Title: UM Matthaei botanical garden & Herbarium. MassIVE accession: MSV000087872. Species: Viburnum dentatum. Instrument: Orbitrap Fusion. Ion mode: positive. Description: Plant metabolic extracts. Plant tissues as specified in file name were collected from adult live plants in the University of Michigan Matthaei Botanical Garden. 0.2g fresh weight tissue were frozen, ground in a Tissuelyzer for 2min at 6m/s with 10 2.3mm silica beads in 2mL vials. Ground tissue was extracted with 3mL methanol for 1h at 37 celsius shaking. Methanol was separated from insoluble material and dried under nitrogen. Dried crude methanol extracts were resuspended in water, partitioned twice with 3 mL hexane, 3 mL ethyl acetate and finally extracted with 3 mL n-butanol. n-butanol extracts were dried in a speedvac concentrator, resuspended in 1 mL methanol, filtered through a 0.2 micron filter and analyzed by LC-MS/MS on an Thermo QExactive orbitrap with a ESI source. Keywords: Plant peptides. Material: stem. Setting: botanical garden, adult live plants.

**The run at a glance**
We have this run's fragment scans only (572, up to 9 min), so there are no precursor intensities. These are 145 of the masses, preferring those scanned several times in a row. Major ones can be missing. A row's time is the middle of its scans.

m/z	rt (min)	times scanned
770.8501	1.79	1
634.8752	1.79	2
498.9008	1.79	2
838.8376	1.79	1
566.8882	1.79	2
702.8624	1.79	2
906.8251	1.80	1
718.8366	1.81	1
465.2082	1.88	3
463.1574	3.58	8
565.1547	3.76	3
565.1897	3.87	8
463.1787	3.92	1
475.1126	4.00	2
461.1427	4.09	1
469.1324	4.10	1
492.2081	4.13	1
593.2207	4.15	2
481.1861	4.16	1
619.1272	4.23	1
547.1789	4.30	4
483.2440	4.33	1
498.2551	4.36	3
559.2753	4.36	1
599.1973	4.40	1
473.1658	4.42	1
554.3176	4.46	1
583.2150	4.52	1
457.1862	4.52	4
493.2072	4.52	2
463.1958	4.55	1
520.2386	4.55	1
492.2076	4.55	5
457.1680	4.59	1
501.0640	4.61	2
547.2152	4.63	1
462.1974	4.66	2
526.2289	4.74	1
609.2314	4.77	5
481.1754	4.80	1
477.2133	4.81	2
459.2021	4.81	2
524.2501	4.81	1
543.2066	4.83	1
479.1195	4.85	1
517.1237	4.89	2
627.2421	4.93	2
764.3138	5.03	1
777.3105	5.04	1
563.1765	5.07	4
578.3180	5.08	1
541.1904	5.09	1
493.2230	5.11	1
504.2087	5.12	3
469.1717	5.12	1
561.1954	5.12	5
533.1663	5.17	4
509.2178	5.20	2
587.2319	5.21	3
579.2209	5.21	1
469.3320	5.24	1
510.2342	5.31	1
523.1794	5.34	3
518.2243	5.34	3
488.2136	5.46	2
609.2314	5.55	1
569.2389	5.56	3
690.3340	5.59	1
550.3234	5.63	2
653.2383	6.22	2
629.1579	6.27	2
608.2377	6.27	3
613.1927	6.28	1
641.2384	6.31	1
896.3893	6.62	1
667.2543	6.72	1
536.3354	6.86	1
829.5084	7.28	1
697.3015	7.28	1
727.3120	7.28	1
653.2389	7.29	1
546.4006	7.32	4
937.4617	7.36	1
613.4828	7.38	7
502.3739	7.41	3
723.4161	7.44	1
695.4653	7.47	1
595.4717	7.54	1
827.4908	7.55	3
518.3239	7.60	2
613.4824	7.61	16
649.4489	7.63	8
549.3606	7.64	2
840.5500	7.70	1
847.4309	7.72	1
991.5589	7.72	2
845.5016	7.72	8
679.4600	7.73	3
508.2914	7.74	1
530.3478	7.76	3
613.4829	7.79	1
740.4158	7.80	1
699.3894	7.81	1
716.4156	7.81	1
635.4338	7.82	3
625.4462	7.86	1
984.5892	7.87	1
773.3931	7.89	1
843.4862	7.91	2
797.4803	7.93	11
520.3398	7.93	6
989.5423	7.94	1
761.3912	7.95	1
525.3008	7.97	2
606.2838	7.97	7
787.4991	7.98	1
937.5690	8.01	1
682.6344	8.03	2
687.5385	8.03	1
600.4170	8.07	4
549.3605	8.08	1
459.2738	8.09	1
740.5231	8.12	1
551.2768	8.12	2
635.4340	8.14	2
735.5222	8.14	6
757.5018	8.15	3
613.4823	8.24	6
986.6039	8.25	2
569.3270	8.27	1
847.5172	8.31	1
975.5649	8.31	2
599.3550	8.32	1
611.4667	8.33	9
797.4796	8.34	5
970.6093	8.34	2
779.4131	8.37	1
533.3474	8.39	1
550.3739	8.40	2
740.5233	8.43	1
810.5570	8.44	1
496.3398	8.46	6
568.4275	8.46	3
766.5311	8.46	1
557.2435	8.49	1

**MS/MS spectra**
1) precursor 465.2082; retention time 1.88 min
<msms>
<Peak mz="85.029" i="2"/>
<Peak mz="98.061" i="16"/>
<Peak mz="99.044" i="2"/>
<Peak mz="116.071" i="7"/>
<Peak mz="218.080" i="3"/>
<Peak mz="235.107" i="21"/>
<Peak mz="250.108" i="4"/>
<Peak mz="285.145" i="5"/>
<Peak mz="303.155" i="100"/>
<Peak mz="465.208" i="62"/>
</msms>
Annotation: [M+H]+ of C19H32N2O11; a weak lead is COC1=C(NC(CCC(N)=O)COC2OC(CO)C(O)C(O)C2O)CC(O)(CO)CC1=O or something close to it.
Fragment ions: 98.061 = C5H8NO+; 116.071 = C5H10NO2+; 235.107 = C12H15N2O3+; 285.145 = C13H21N2O5+ (loss of C6H12O6); 303.155 = C13H23N2O6+ (loss of C6H10O5); 465.208 = precursor
Chance of each structure for C19H32N2O11 [M+H]+: COC1=C(NC(CCC(N)=O)COC2OC(CO)C(O)C(O)C2O)CC(O)(CO)CC1=O, p=0.38; COC1=C(NC(CCC(N)=O)COC2C(CO)OC(O)C(O)C2O)CC(O)(CO)CC1=O, p=0.18; COC1=C(NC(CO)CCC(N)=O)CC(CO)(OC2C(CO)OC(O)C(O)C2O)CC1=O, p=0.03; something else, p=0.41

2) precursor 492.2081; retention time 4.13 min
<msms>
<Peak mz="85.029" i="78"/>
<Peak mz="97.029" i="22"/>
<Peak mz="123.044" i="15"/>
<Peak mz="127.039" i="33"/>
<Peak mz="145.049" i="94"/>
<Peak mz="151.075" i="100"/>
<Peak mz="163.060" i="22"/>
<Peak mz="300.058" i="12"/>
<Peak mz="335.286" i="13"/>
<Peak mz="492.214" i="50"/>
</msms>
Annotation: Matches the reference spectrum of 4-Allyl-o-phenylenebis(beta-D-glucopyranoside). Formula C21H30O12, ion [M+NH4]+, structure C=CCc1ccc(OC2OC(CO)C(O)C(O)C2O)c(OC2OC(CO)C(O)C(O)C2O)c1. Ambiguous: C=CCc1ccc(OC2OC(COC3OC(CO)C(O)C(O)C3O)C(O)C(O)C2O)c(O)c1 fits too.
Fragment ions: 85.029 = C4H5O2+; 97.029 = C5H5O2+; 123.044 = C7H7O2+; 127.039 = C6H7O3+; 145.049 = C6H9O4+; 151.075 = C9H11O2+; 163.060 = C6H11O5+

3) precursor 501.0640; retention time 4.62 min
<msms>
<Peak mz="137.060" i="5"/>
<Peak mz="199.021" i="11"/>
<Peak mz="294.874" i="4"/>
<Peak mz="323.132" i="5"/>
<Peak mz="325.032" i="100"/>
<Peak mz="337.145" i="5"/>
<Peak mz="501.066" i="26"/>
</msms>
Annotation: [M+Na]+ of C21H18O13; a weak lead is Quercetin 7-glucuronide, O=C(O)C1OC(Oc2cc(O)c3c(=O)c(O)c(-c4ccc(O)c(O)c4)oc3c2)C(O)C(O)C1O or something close to it.
Fragment ions: 137.060 = C8H9O2+; 199.021 = C6H8NaO6+; 325.032 = C15H10NaO7+ (loss of C6H8O6); 501.066 = precursor

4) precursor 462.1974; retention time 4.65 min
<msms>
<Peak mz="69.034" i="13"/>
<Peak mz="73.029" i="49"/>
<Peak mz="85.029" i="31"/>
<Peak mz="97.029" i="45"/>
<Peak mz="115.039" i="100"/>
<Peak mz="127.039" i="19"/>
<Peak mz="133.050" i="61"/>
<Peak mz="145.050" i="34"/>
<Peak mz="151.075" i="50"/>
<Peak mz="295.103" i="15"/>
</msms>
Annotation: [M+NH4]+ of C20H28O11; a weak lead is C=CCc1ccc(O)c(OC2OC(COC3OCC(O)C(O)C3O)C(O)C(O)C2O)c1 or something close to it.
Fragment ions: 69.034 = C4H5O+; 73.029 = C3H5O2+; 85.029 = C4H5O2+; 97.029 = C5H5O2+; 115.039 = C5H7O3+; 127.039 = C6H7O3+; 133.050 = C5H9O4+; 145.050 = C6H9O4+; 151.075 = C9H11O2+; 295.103 = C11H19O9+ (loss of C9H13NO2)
Chance of each structure for C20H28O11 [M+NH4]+: Forsythenside L, C=CCc1ccc(OC2OC(COC3OCC(O)C(O)C3O)C(O)C(O)C2O)c(O)c1, p=0.11; C=CCc1ccc(O)c(OC2OC(COC3OCC(O)C(O)C3O)C(O)C(O)C2O)c1, p=0.11; something else, p=0.78

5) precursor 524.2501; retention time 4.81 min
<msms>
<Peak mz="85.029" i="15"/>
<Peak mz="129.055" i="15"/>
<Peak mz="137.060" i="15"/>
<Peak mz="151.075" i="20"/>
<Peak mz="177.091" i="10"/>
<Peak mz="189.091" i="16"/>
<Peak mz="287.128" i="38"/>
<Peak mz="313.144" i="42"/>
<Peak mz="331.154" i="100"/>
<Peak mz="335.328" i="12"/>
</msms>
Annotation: Tentative: Icariside E4 (C26H34O10, [M+NH4]+), COc1cc(C2Oc3c(OC)cc(CCCO)cc3C2CO)ccc1OC1OC(C)C(O)C(O)C1O, or a close isomer.
Fragment ions: 85.029 = C4H5O2+; 129.055 = C6H9O3+; 137.060 = C8H9O2+; 151.075 = C9H11O2+; 177.091 = C11H13O2+; 287.128 = C17H19O4+; 313.144 = C19H21O4+; 331.154 = C19H23O5+ (loss of C7H15NO5)

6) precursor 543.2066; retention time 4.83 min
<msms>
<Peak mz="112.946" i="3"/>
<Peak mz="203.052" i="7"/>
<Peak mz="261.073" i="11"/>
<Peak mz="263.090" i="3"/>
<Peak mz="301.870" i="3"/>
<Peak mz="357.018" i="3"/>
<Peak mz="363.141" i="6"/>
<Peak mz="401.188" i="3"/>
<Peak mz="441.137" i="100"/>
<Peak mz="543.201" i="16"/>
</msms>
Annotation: Level 3: C23H36O13 | [M+Na]+ | CC(=O)OCC1(O)C(O)CC2C(COC3OC(CO)C(O)C(O)C3O)=COC(OC(=O)CC(C)C)C21 or isomer.
Fragment ions: 203.052 = C6H12NaO6+; 261.073 = C12H14NaO5+; 263.090 = C12H16NaO5+; 363.141 = C17H24NaO7+ (loss of C6H12O6); 441.137 = C18H26NaO11+ (loss of C5H10O2); 543.201 = precursor

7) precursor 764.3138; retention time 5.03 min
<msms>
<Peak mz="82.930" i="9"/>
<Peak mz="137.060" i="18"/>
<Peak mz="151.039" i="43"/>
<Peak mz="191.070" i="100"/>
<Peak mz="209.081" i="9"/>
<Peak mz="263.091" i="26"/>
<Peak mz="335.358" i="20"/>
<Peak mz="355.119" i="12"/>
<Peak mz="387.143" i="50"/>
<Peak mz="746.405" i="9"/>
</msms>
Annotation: [M+NH4]+ of C37H46O16; a weak lead is COc1cc(C2OC(c3cc(OC)c(OC(CO)C(O)c4ccc(OC5OC(CO)C(O)C(O)C5O)c(OC)c4)c(OC)c3)C3COCC23)ccc1O or something close to it.
Fragment ions: 137.060 = C8H9O2+; 151.039 = C8H7O3+; 191.070 = C11H11O3+; 209.081 = C11H13O4+; 263.091 = C14H15O5+; 355.119 = C20H19O6+; 387.143 = C21H23O7+

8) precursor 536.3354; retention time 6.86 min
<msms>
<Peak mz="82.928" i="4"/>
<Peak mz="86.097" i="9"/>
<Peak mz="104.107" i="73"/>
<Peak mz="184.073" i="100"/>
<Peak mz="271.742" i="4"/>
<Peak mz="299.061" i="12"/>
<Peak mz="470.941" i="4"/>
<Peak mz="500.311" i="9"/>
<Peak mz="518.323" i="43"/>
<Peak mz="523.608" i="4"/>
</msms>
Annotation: Tentatively the lipid LPC 18:2;O (C26H50NO8P, [M+H]+).
Fragment ions: 86.097 = C5H12N+; 104.107 = C5H14NO+; 184.073 = C5H15NO4P+; 518.323 = C26H49NO7P+ (loss of H2O)

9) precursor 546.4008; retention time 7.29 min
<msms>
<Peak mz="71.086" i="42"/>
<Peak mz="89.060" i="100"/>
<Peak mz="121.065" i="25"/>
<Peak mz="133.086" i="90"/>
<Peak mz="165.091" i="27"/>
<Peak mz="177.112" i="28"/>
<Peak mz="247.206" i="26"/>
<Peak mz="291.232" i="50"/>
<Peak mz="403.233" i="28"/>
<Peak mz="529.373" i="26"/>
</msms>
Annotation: [M+NH4]+ of C29H52O8; best candidate, uncertain: CCCCCCCCCc1ccc(OCCOCCOCCOCCOCCOCCOCCO)cc1.
Fragment ions: 71.086 = C5H11+; 121.065 = C8H9O+; 165.091 = C10H13O2+; 247.206 = C17H27O+; 291.232 = C19H31O2+; 403.233 = C20H35O8+ (loss of C9H21N); 529.373 = C29H53O8+ (loss of NH3)
Chance of each structure for C29H52O8 [M+NH4]+: CCCCCCCCCc1ccc(OCCOCCOCCOCCOCCOCCOCCO)cc1, p=0.55; CCCCCCC(C)(C)c1ccc(OCCOCCOCCOCCOCCOCCOCCO)cc1, p=0.09; CCC(C)CCC(CC)c1ccc(OCCOCCOCCOCCOCCOCCOCCO)cc1, p=0.04; something else, p=0.32

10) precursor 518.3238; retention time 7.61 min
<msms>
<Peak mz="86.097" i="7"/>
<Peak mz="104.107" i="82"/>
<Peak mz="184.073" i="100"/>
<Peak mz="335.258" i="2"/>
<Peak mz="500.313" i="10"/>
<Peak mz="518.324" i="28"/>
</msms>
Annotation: [M+H]+ of LPC 18:3, C26H48NO7P (rule-based lipid annotation).
Fragment ions: 86.097 = C5H12N+; 104.107 = C5H14NO+; 184.073 = C5H15NO4P+; 500.313 = C26H47NO6P+ (loss of H2O); 518.324 = precursor

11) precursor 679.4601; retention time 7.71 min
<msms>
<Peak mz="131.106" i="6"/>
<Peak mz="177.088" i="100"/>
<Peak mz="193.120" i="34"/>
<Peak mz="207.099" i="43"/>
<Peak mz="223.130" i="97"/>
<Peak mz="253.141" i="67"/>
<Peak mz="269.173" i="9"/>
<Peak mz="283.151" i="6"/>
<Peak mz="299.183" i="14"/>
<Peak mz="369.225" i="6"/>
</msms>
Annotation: Likely PPG (11), CC(O)COC(C)COC(C)COC(C)COC(C)COC(C)COC(C)COC(C)COC(C)COC(C)COC(C)CO (C33H68O12, [M+Na]+). Class: Organooxygen compounds. This ion alone may not settle the call.
Fragment ions: 131.106 = C7H15O2+; 269.173 = C13H26NaO4+; 299.183 = C14H28NaO5+

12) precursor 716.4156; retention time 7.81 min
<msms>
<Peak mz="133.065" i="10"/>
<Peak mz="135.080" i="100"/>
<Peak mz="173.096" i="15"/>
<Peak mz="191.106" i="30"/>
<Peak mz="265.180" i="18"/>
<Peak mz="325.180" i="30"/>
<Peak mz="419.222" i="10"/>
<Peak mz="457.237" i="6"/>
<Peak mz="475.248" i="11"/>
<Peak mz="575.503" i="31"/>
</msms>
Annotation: [M+NH4]+ of C43H54O8; a weak lead is CCCCOCC(O)COc1ccc(C(C)(C)c2ccc(OCC(O)COc3ccc(C(C)(C)c4ccc(OCC5CO5)cc4)cc3)cc2)cc1 or something close to it.
Fragment ions: 133.065 = C9H9O+; 135.080 = C9H11O+; 173.096 = C12H13O+; 191.106 = C12H15O2+; 265.180 = C16H25O3+; 325.180 = C21H25O3+; 419.222 = C27H31O4+; 457.237 = C30H33O4+; 475.248 = C30H35O5+
Chance of each structure for C43H54O8 [M+NH4]+: CCCCOCC(O)COc1ccc(C(C)(C)c2ccc(OCC(O)COc3ccc(C(C)(C)c4ccc(OCC5CO5)cc4)cc3)cc2)cc1, p=0.37; CC(C)COCC(O)COc1ccc(C(C)(C)c2ccc(OCC(O)COc3ccc(C(C)(C)c4ccc(OCC5CO5)cc4)cc3)cc2)cc1, p=0.15; something else, p=0.48

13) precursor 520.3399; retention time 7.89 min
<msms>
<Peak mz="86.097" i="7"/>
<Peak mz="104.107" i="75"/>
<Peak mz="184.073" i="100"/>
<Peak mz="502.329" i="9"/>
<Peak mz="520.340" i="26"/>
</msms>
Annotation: Fragments are those of a lysophosphatidylcholine. Mass fits LPC 18:2, C26H50NO7P, as [M+H]+.
Fragment ions: 86.097 = C5H12N+; 104.107 = C5H14NO+; 184.073 = C5H15NO4P+; 502.329 = C26H49NO6P+ (loss of H2O); 520.340 = precursor

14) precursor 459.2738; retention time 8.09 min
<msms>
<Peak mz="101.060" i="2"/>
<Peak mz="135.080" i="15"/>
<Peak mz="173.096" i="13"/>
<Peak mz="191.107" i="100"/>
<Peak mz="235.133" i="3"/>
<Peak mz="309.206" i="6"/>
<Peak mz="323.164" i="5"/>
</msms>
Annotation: Likely CCCCOCCOCC(O)COc1ccc(C(C)(C)c2ccc(OCC3CO3)cc2)cc1 (C27H38O6, [M+H]+). Class: Benzene and substituted derivatives.
Fragment ions: 135.080 = C9H11O+; 173.096 = C12H13O+; 191.107 = C12H15O2+ (*C(C)(C)c1ccc(OCC2CO2)cc1); 309.206 = C18H29O4+ (*C(C)(C)c1ccc(OCC(O)COCCOCCCC)cc1)
Chance of each structure for C27H38O6 [M+H]+: CCCCOCCOCC(O)COc1ccc(C(C)(C)c2ccc(OCC3CO3)cc2)cc1, p=0.71; something else, p=0.29

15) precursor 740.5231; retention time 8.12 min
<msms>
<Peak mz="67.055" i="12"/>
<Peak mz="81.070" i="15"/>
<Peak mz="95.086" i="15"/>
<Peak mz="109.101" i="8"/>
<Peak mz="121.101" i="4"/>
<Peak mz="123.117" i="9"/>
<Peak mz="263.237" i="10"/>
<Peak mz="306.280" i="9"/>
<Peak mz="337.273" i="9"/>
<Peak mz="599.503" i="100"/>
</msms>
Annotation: Level 3: PE 36:4 | C41H74NO8P | [M+H]+.
Fragment ions: 67.055 = C5H7+; 81.070 = C6H9+; 95.086 = C7H11+; 109.101 = C8H13+; 121.101 = C9H13+; 123.117 = C9H15+; 263.237 = C18H31O+; 306.280 = C20H36NO+; 337.273 = C21H37O3+; 599.503 = C39H67O4+ (loss of C2H8NO4P)

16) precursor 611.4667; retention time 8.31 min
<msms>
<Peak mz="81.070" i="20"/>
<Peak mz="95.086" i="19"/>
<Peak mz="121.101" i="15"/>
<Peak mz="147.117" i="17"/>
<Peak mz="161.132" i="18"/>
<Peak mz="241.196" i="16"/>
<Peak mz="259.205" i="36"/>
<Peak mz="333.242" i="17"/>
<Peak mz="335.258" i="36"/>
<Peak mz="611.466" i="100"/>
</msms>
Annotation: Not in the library, but it fragments like DG 36:6 offset by -2.0157 = -H2. That gives C39H62O5 ([M+H]+). Probably two fewer hydrogens (one more ring or double bond); the site is not known. The scaffold is a hypothesis.
Fragment ions: 81.070 = C6H9+; 95.086 = C7H11+; 121.101 = C9H13+; 147.117 = C11H15+; 161.132 = C12H17+; 259.205 = C18H27O+; 333.242 = C21H33O3+; 335.258 = C21H35O3+; 611.466 = precursor

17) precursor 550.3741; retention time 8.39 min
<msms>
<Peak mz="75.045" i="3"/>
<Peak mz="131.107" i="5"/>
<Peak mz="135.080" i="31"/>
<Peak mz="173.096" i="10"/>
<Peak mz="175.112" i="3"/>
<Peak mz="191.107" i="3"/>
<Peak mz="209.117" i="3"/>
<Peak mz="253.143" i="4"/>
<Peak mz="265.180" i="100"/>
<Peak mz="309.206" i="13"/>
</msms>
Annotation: [M+NH4]+ of C31H48O7; best candidate, uncertain: CCCCOCCOCC(O)COc1ccc(C(C)(C)c2ccc(OCC(O)COCCCC)cc2)cc1.
Fragment ions: 131.107 = C7H15O2+; 135.080 = C9H11O+; 173.096 = C12H13O+; 253.143 = C14H21O4+; 265.180 = C16H25O3+; 309.206 = C18H29O4+
Chance of each structure for C31H48O7 [M+NH4]+: CCCCOCCOCC(O)COc1ccc(C(C)(C)c2ccc(OCC(O)COCCCC)cc2)cc1, p=0.65; CC(C)COCCOCC(O)COc1ccc(C(C)(C)c2ccc(OCC(O)COCC(C)C)cc2)cc1 (in silico), p=0.03; something else, p=0.32

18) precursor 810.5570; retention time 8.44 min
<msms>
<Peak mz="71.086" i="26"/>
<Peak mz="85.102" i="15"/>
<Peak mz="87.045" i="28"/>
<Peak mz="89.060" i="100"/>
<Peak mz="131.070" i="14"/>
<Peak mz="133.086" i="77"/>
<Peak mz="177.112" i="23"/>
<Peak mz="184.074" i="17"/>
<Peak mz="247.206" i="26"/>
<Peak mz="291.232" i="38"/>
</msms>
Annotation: [M+NH4]+ of C41H76O14; a weak lead is CCCCCCCCCc1ccc(OCCOCCOCCOCCOCCOCCOCCOCCOCCOCCOCCOCCOCCO)cc1 or something close to it.
Fragment ions: 71.086 = C5H11+; 85.102 = C6H13+; 87.045 = C4H7O2+; 89.060 = C4H9O2+; 131.070 = C6H11O3+; 133.086 = C6H13O3+; 177.112 = C8H17O4+; 247.206 = C17H27O+; 291.232 = C19H31O2+
Chance of each structure for C41H76O14 [M+NH4]+: CCCCCCCCCc1ccc(OCCOCCOCCOCCOCCOCCOCCOCCOCCOCCOCCOCCOCCO)cc1, p=0.23; CCCCCCC(C)(C)c1ccc(OCCOCCOCCOCCOCCOCCOCCOCCOCCOCCOCCOCCOCCO)cc1, p=0.05; CCC(C)CCC(CC)c1ccc(OCCOCCOCCOCCOCCOCCOCCOCCOCCOCCOCCOCCOCCO)cc1, p=0.05; CCCCCC(C)(CC)c1ccc(OCCOCCOCCOCCOCCOCCOCCOCCOCCOCCOCCOCCOCCO)cc1, p=0.03; something else, p=0.64

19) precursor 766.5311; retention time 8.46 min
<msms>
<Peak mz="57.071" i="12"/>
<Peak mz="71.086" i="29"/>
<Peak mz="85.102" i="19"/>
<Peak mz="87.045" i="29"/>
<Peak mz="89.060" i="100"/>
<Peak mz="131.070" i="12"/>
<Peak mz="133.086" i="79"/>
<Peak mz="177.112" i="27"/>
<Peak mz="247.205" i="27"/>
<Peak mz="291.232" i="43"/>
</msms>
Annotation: [M+NH4]+ of C39H72O13; a weak lead is CCCCCCCCCc1ccc(OCCOCCOCCOCCOCCOCCOCCOCCOCCOCCOCCOCCO)cc1 or something close to it.
Fragment ions: 57.071 = C4H9+; 71.086 = C5H11+; 85.102 = C6H13+; 87.045 = C4H7O2+; 89.060 = C4H9O2+; 131.070 = C6H11O3+; 133.086 = C6H13O3+; 177.112 = C8H17O4+; 247.205 = C17H27O+; 291.232 = C19H31O2+
Chance of each structure for C39H72O13 [M+NH4]+: CCCCCCCCCc1ccc(OCCOCCOCCOCCOCCOCCOCCOCCOCCOCCOCCOCCO)cc1, p=0.33; CCCCCCC(C)(C)c1ccc(OCCOCCOCCOCCOCCOCCOCCOCCOCCOCCOCCOCCO)cc1, p=0.04; something else, p=0.63

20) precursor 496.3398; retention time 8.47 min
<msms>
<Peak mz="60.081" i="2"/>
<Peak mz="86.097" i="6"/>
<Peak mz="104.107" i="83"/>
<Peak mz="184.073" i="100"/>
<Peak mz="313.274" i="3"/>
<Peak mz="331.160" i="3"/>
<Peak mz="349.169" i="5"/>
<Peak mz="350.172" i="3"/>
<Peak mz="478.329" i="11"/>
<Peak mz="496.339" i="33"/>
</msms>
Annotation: Fragments are those of a lysophosphatidylcholine. Mass fits LPC 16:0, C24H50NO7P, as [M+H]+. Branching and the place of the chain on the backbone are not determined.
Fragment ions: 86.097 = C5H12N+; 104.107 = C5H14NO+; 184.073 = C5H15NO4P+; 478.329 = C24H49NO6P+ (loss of H2O); 496.339 = precursor

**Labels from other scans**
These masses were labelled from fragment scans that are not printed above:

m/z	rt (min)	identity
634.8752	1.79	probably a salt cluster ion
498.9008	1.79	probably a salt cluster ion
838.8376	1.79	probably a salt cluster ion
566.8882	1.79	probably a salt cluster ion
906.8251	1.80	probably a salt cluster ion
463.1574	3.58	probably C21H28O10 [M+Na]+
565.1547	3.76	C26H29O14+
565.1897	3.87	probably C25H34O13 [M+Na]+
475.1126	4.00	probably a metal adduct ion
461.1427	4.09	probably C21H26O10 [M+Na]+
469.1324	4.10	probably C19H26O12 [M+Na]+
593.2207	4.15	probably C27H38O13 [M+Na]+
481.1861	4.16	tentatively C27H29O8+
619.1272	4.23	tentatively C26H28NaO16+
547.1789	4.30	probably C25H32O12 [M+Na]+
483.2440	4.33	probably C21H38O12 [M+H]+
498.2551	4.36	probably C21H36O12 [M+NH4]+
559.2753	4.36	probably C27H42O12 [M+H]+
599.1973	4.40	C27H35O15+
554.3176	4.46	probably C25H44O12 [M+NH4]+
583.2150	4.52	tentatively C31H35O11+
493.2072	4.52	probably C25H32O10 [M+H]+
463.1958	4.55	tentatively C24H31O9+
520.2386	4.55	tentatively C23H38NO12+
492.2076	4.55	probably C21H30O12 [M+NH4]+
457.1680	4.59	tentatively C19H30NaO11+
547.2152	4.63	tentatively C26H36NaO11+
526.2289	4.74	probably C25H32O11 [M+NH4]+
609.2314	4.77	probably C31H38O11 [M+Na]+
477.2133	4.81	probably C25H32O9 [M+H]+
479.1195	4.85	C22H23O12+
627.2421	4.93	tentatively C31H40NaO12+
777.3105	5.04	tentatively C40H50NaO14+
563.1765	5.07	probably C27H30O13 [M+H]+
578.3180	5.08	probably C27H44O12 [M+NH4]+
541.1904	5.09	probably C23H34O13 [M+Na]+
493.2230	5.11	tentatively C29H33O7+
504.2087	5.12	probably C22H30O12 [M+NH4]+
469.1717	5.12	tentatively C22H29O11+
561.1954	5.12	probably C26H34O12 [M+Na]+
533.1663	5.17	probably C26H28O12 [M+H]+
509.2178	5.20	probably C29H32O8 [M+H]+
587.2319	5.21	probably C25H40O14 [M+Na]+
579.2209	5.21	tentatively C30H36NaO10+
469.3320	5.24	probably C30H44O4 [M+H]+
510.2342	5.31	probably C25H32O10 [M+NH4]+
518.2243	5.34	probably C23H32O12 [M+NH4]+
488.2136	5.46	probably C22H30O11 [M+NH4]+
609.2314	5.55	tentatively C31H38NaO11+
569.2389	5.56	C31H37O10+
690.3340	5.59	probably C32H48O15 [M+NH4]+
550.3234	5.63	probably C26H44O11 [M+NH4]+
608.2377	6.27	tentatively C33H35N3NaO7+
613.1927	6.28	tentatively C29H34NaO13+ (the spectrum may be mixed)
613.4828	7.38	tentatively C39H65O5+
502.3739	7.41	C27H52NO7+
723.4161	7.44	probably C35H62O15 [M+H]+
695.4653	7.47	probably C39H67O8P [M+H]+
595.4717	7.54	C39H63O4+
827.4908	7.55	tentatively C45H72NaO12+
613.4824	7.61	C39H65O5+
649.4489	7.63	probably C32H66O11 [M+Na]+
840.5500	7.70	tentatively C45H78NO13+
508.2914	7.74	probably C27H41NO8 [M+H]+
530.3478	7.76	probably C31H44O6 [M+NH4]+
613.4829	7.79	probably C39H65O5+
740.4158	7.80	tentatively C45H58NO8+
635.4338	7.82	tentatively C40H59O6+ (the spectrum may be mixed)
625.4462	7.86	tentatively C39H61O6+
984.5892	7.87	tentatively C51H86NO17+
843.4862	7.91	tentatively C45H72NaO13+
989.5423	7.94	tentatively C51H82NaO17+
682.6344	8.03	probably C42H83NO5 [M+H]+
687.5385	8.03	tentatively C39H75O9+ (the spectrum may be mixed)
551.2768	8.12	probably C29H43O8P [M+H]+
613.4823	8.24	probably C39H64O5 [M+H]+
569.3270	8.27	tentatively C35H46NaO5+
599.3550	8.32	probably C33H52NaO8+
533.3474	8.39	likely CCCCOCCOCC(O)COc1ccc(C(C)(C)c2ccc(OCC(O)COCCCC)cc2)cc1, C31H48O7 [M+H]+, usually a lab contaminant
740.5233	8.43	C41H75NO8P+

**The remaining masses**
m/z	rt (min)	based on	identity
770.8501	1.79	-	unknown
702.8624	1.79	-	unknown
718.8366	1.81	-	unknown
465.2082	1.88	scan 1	tentatively COC1=C(NC(CCC(N)=O)COC2OC(CO)C(O)C(O)C2O)CC(O)(CO)CC1=O or an isomer, C19H32N2O11 [M+H]+
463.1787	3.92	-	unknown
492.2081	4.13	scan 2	putatively 4-Allyl-o-phenylenebis(beta-D-glucopyranoside) or an isomer, C21H30O12 [M+NH4]+
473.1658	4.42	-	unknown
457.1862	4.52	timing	probably [M+H-2H2O]+ of the molecule that gives 493.2072 (C25H32O10)
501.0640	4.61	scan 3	tentatively Quercetin 7-glucuronide or an isomer, C21H18O13 [M+Na]+
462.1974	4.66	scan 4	tentatively C=CCc1ccc(O)c(OC2OC(COC3OCC(O)C(O)C3O)C(O)C(O)C2O)c1 or an isomer, C20H28O11 [M+NH4]+
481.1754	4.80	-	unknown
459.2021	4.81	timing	probably [M+H-H2O]+ of the molecule that gives 477.2133 (C25H32O9)
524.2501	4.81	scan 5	tentatively Icariside E4 or an isomer, C26H34O10 [M+NH4]+
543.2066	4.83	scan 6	tentatively CC(=O)OCC1(O)C(O)CC2C(COC3OC(CO)C(O)C(O)C3O)=COC(OC(=O)CC(C)C)C21 or an isomer, C23H36O13 [M+Na]+
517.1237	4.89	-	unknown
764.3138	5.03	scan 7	tentatively COc1cc(C2OC(c3cc(OC)c(OC(CO)C(O)c4ccc(OC5OC(CO)C(O)C(O)C5O)c(OC)c4)c(OC)c3)C3COCC23)ccc1O or an isomer, C37H46O16 [M+NH4]+
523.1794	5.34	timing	probably [M+Na]+ of the molecule that gives 518.2243 (C23H32O12)
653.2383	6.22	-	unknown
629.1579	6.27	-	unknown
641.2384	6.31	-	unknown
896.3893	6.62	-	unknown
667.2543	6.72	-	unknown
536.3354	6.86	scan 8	tentatively LPC 18:2;O, C26H50NO8P [M+H]+
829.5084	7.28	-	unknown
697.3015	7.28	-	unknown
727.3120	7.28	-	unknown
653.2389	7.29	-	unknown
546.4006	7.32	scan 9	tentatively CCCCCCCCCc1ccc(OCCOCCOCCOCCOCCOCCOCCO)cc1, C29H52O8 [M+NH4]+, usually a lab contaminant
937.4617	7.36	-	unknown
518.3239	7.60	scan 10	LPC 18:3, C26H48NO7P [M+H]+
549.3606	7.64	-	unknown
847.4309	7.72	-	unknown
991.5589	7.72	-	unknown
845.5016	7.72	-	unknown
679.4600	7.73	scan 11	likely PPG (11), C33H68O12 [M+Na]+, usually a lab contaminant
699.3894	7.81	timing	probably [M+H]+ of the molecule that gives 716.4156 (C43H54O8)
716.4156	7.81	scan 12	tentatively CCCCOCC(O)COc1ccc(C(C)(C)c2ccc(OCC(O)COc3ccc(C(C)(C)c4ccc(OCC5CO5)cc4)cc3)cc2)cc1 or an isomer, C43H54O8 [M+NH4]+
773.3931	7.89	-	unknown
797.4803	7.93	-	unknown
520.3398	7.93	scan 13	LPC 18:2, C26H50NO7P [M+H]+
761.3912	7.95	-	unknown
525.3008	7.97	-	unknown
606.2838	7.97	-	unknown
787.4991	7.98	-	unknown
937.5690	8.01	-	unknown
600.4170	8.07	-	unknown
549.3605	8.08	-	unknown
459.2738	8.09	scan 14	likely CCCCOCCOCC(O)COc1ccc(C(C)(C)c2ccc(OCC3CO3)cc2)cc1, C27H38O6 [M+H]+, usually a lab contaminant
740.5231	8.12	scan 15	PE 36:4, C41H74NO8P [M+H]+
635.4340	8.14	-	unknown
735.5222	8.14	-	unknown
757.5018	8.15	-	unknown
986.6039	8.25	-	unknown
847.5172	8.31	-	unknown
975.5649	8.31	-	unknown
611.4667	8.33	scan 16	probably C39H62O5 [M+H]+
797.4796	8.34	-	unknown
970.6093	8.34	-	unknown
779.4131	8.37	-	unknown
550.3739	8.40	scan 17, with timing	probably [M+NH4]+ of the molecule that gives 533.3474 (C31H48O7), usually a lab contaminant
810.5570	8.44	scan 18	tentatively CCCCCCCCCc1ccc(OCCOCCOCCOCCOCCOCCOCCOCCOCCOCCOCCOCCOCCO)cc1 or an isomer, C41H76O14 [M+NH4]+, usually a lab contaminant
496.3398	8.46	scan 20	LPC 16:0, C24H50NO7P [M+H]+
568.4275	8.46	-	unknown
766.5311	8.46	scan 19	tentatively CCCCCCCCCc1ccc(OCCOCCOCCOCCOCCOCCOCCOCCOCCOCCOCCOCCO)cc1 or an isomer, C39H72O13 [M+NH4]+, usually a lab contaminant
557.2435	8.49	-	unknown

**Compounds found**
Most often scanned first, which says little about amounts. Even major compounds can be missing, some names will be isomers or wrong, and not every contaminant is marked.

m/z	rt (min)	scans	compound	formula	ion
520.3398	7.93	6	LPC 18:2	C26H50NO7P	[M+H]+
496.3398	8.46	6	LPC 16:0	C24H50NO7P	[M+H]+
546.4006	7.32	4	tentatively CCCCCCCCCc1ccc(OCCOCCOCCOCCOCCOCCOCCO)cc1, usually a lab contaminant	C29H52O8	[M+NH4]+
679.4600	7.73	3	likely PPG (11), usually a lab contaminant	C33H68O12	[M+Na]+
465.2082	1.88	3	tentatively COC1=C(NC(CCC(N)=O)COC2OC(CO)C(O)C(O)C2O)CC(O)(CO)CC1=O or an isomer	C19H32N2O11	[M+H]+
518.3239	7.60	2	LPC 18:3	C26H48NO7P	[M+H]+
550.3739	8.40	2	likely CCCCOCCOCC(O)COc1ccc(C(C)(C)c2ccc(OCC(O)COCCCC)cc2)cc1, usually a lab contaminant	C31H48O7	probably [M+NH4]+
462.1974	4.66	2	tentatively C=CCc1ccc(O)c(OC2OC(COC3OCC(O)C(O)C3O)C(O)C(O)C2O)c1 or an isomer	C20H28O11	[M+NH4]+
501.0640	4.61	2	tentatively Quercetin 7-glucuronide or an isomer	C21H18O13	[M+Na]+
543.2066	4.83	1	tentatively CC(=O)OCC1(O)C(O)CC2C(COC3OC(CO)C(O)C(O)C3O)=COC(OC(=O)CC(C)C)C21 or an isomer	C23H36O13	[M+Na]+
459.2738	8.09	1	likely CCCCOCCOCC(O)COc1ccc(C(C)(C)c2ccc(OCC3CO3)cc2)cc1, usually a lab contaminant	C27H38O6	[M+H]+
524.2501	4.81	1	tentatively Icariside E4 or an isomer	C26H34O10	[M+NH4]+
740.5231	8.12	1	PE 36:4	C41H74NO8P	[M+H]+
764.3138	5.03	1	tentatively COc1cc(C2OC(c3cc(OC)c(OC(CO)C(O)c4ccc(OC5OC(CO)C(O)C(O)C5O)c(OC)c4)c(OC)c3)C3COCC23)ccc1O or an isomer	C37H46O16	[M+NH4]+
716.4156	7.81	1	tentatively CCCCOCC(O)COc1ccc(C(C)(C)c2ccc(OCC(O)COc3ccc(C(C)(C)c4ccc(OCC5CO5)cc4)cc3)cc2)cc1 or an isomer	C43H54O8	[M+NH4]+
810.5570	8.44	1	tentatively CCCCCCCCCc1ccc(OCCOCCOCCOCCOCCOCCOCCOCCOCCOCCOCCOCCOCCO)cc1 or an isomer, usually a lab contaminant	C41H76O14	[M+NH4]+
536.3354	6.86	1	tentatively LPC 18:2;O	C26H50NO8P	[M+H]+
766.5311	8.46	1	tentatively CCCCCCCCCc1ccc(OCCOCCOCCOCCOCCOCCOCCOCCOCCOCCOCCOCCO)cc1 or an isomer, usually a lab contaminant	C39H72O13	[M+NH4]+
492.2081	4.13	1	putatively 4-Allyl-o-phenylenebis(beta-D-glucopyranoside) or an isomer	C21H30O12	[M+NH4]+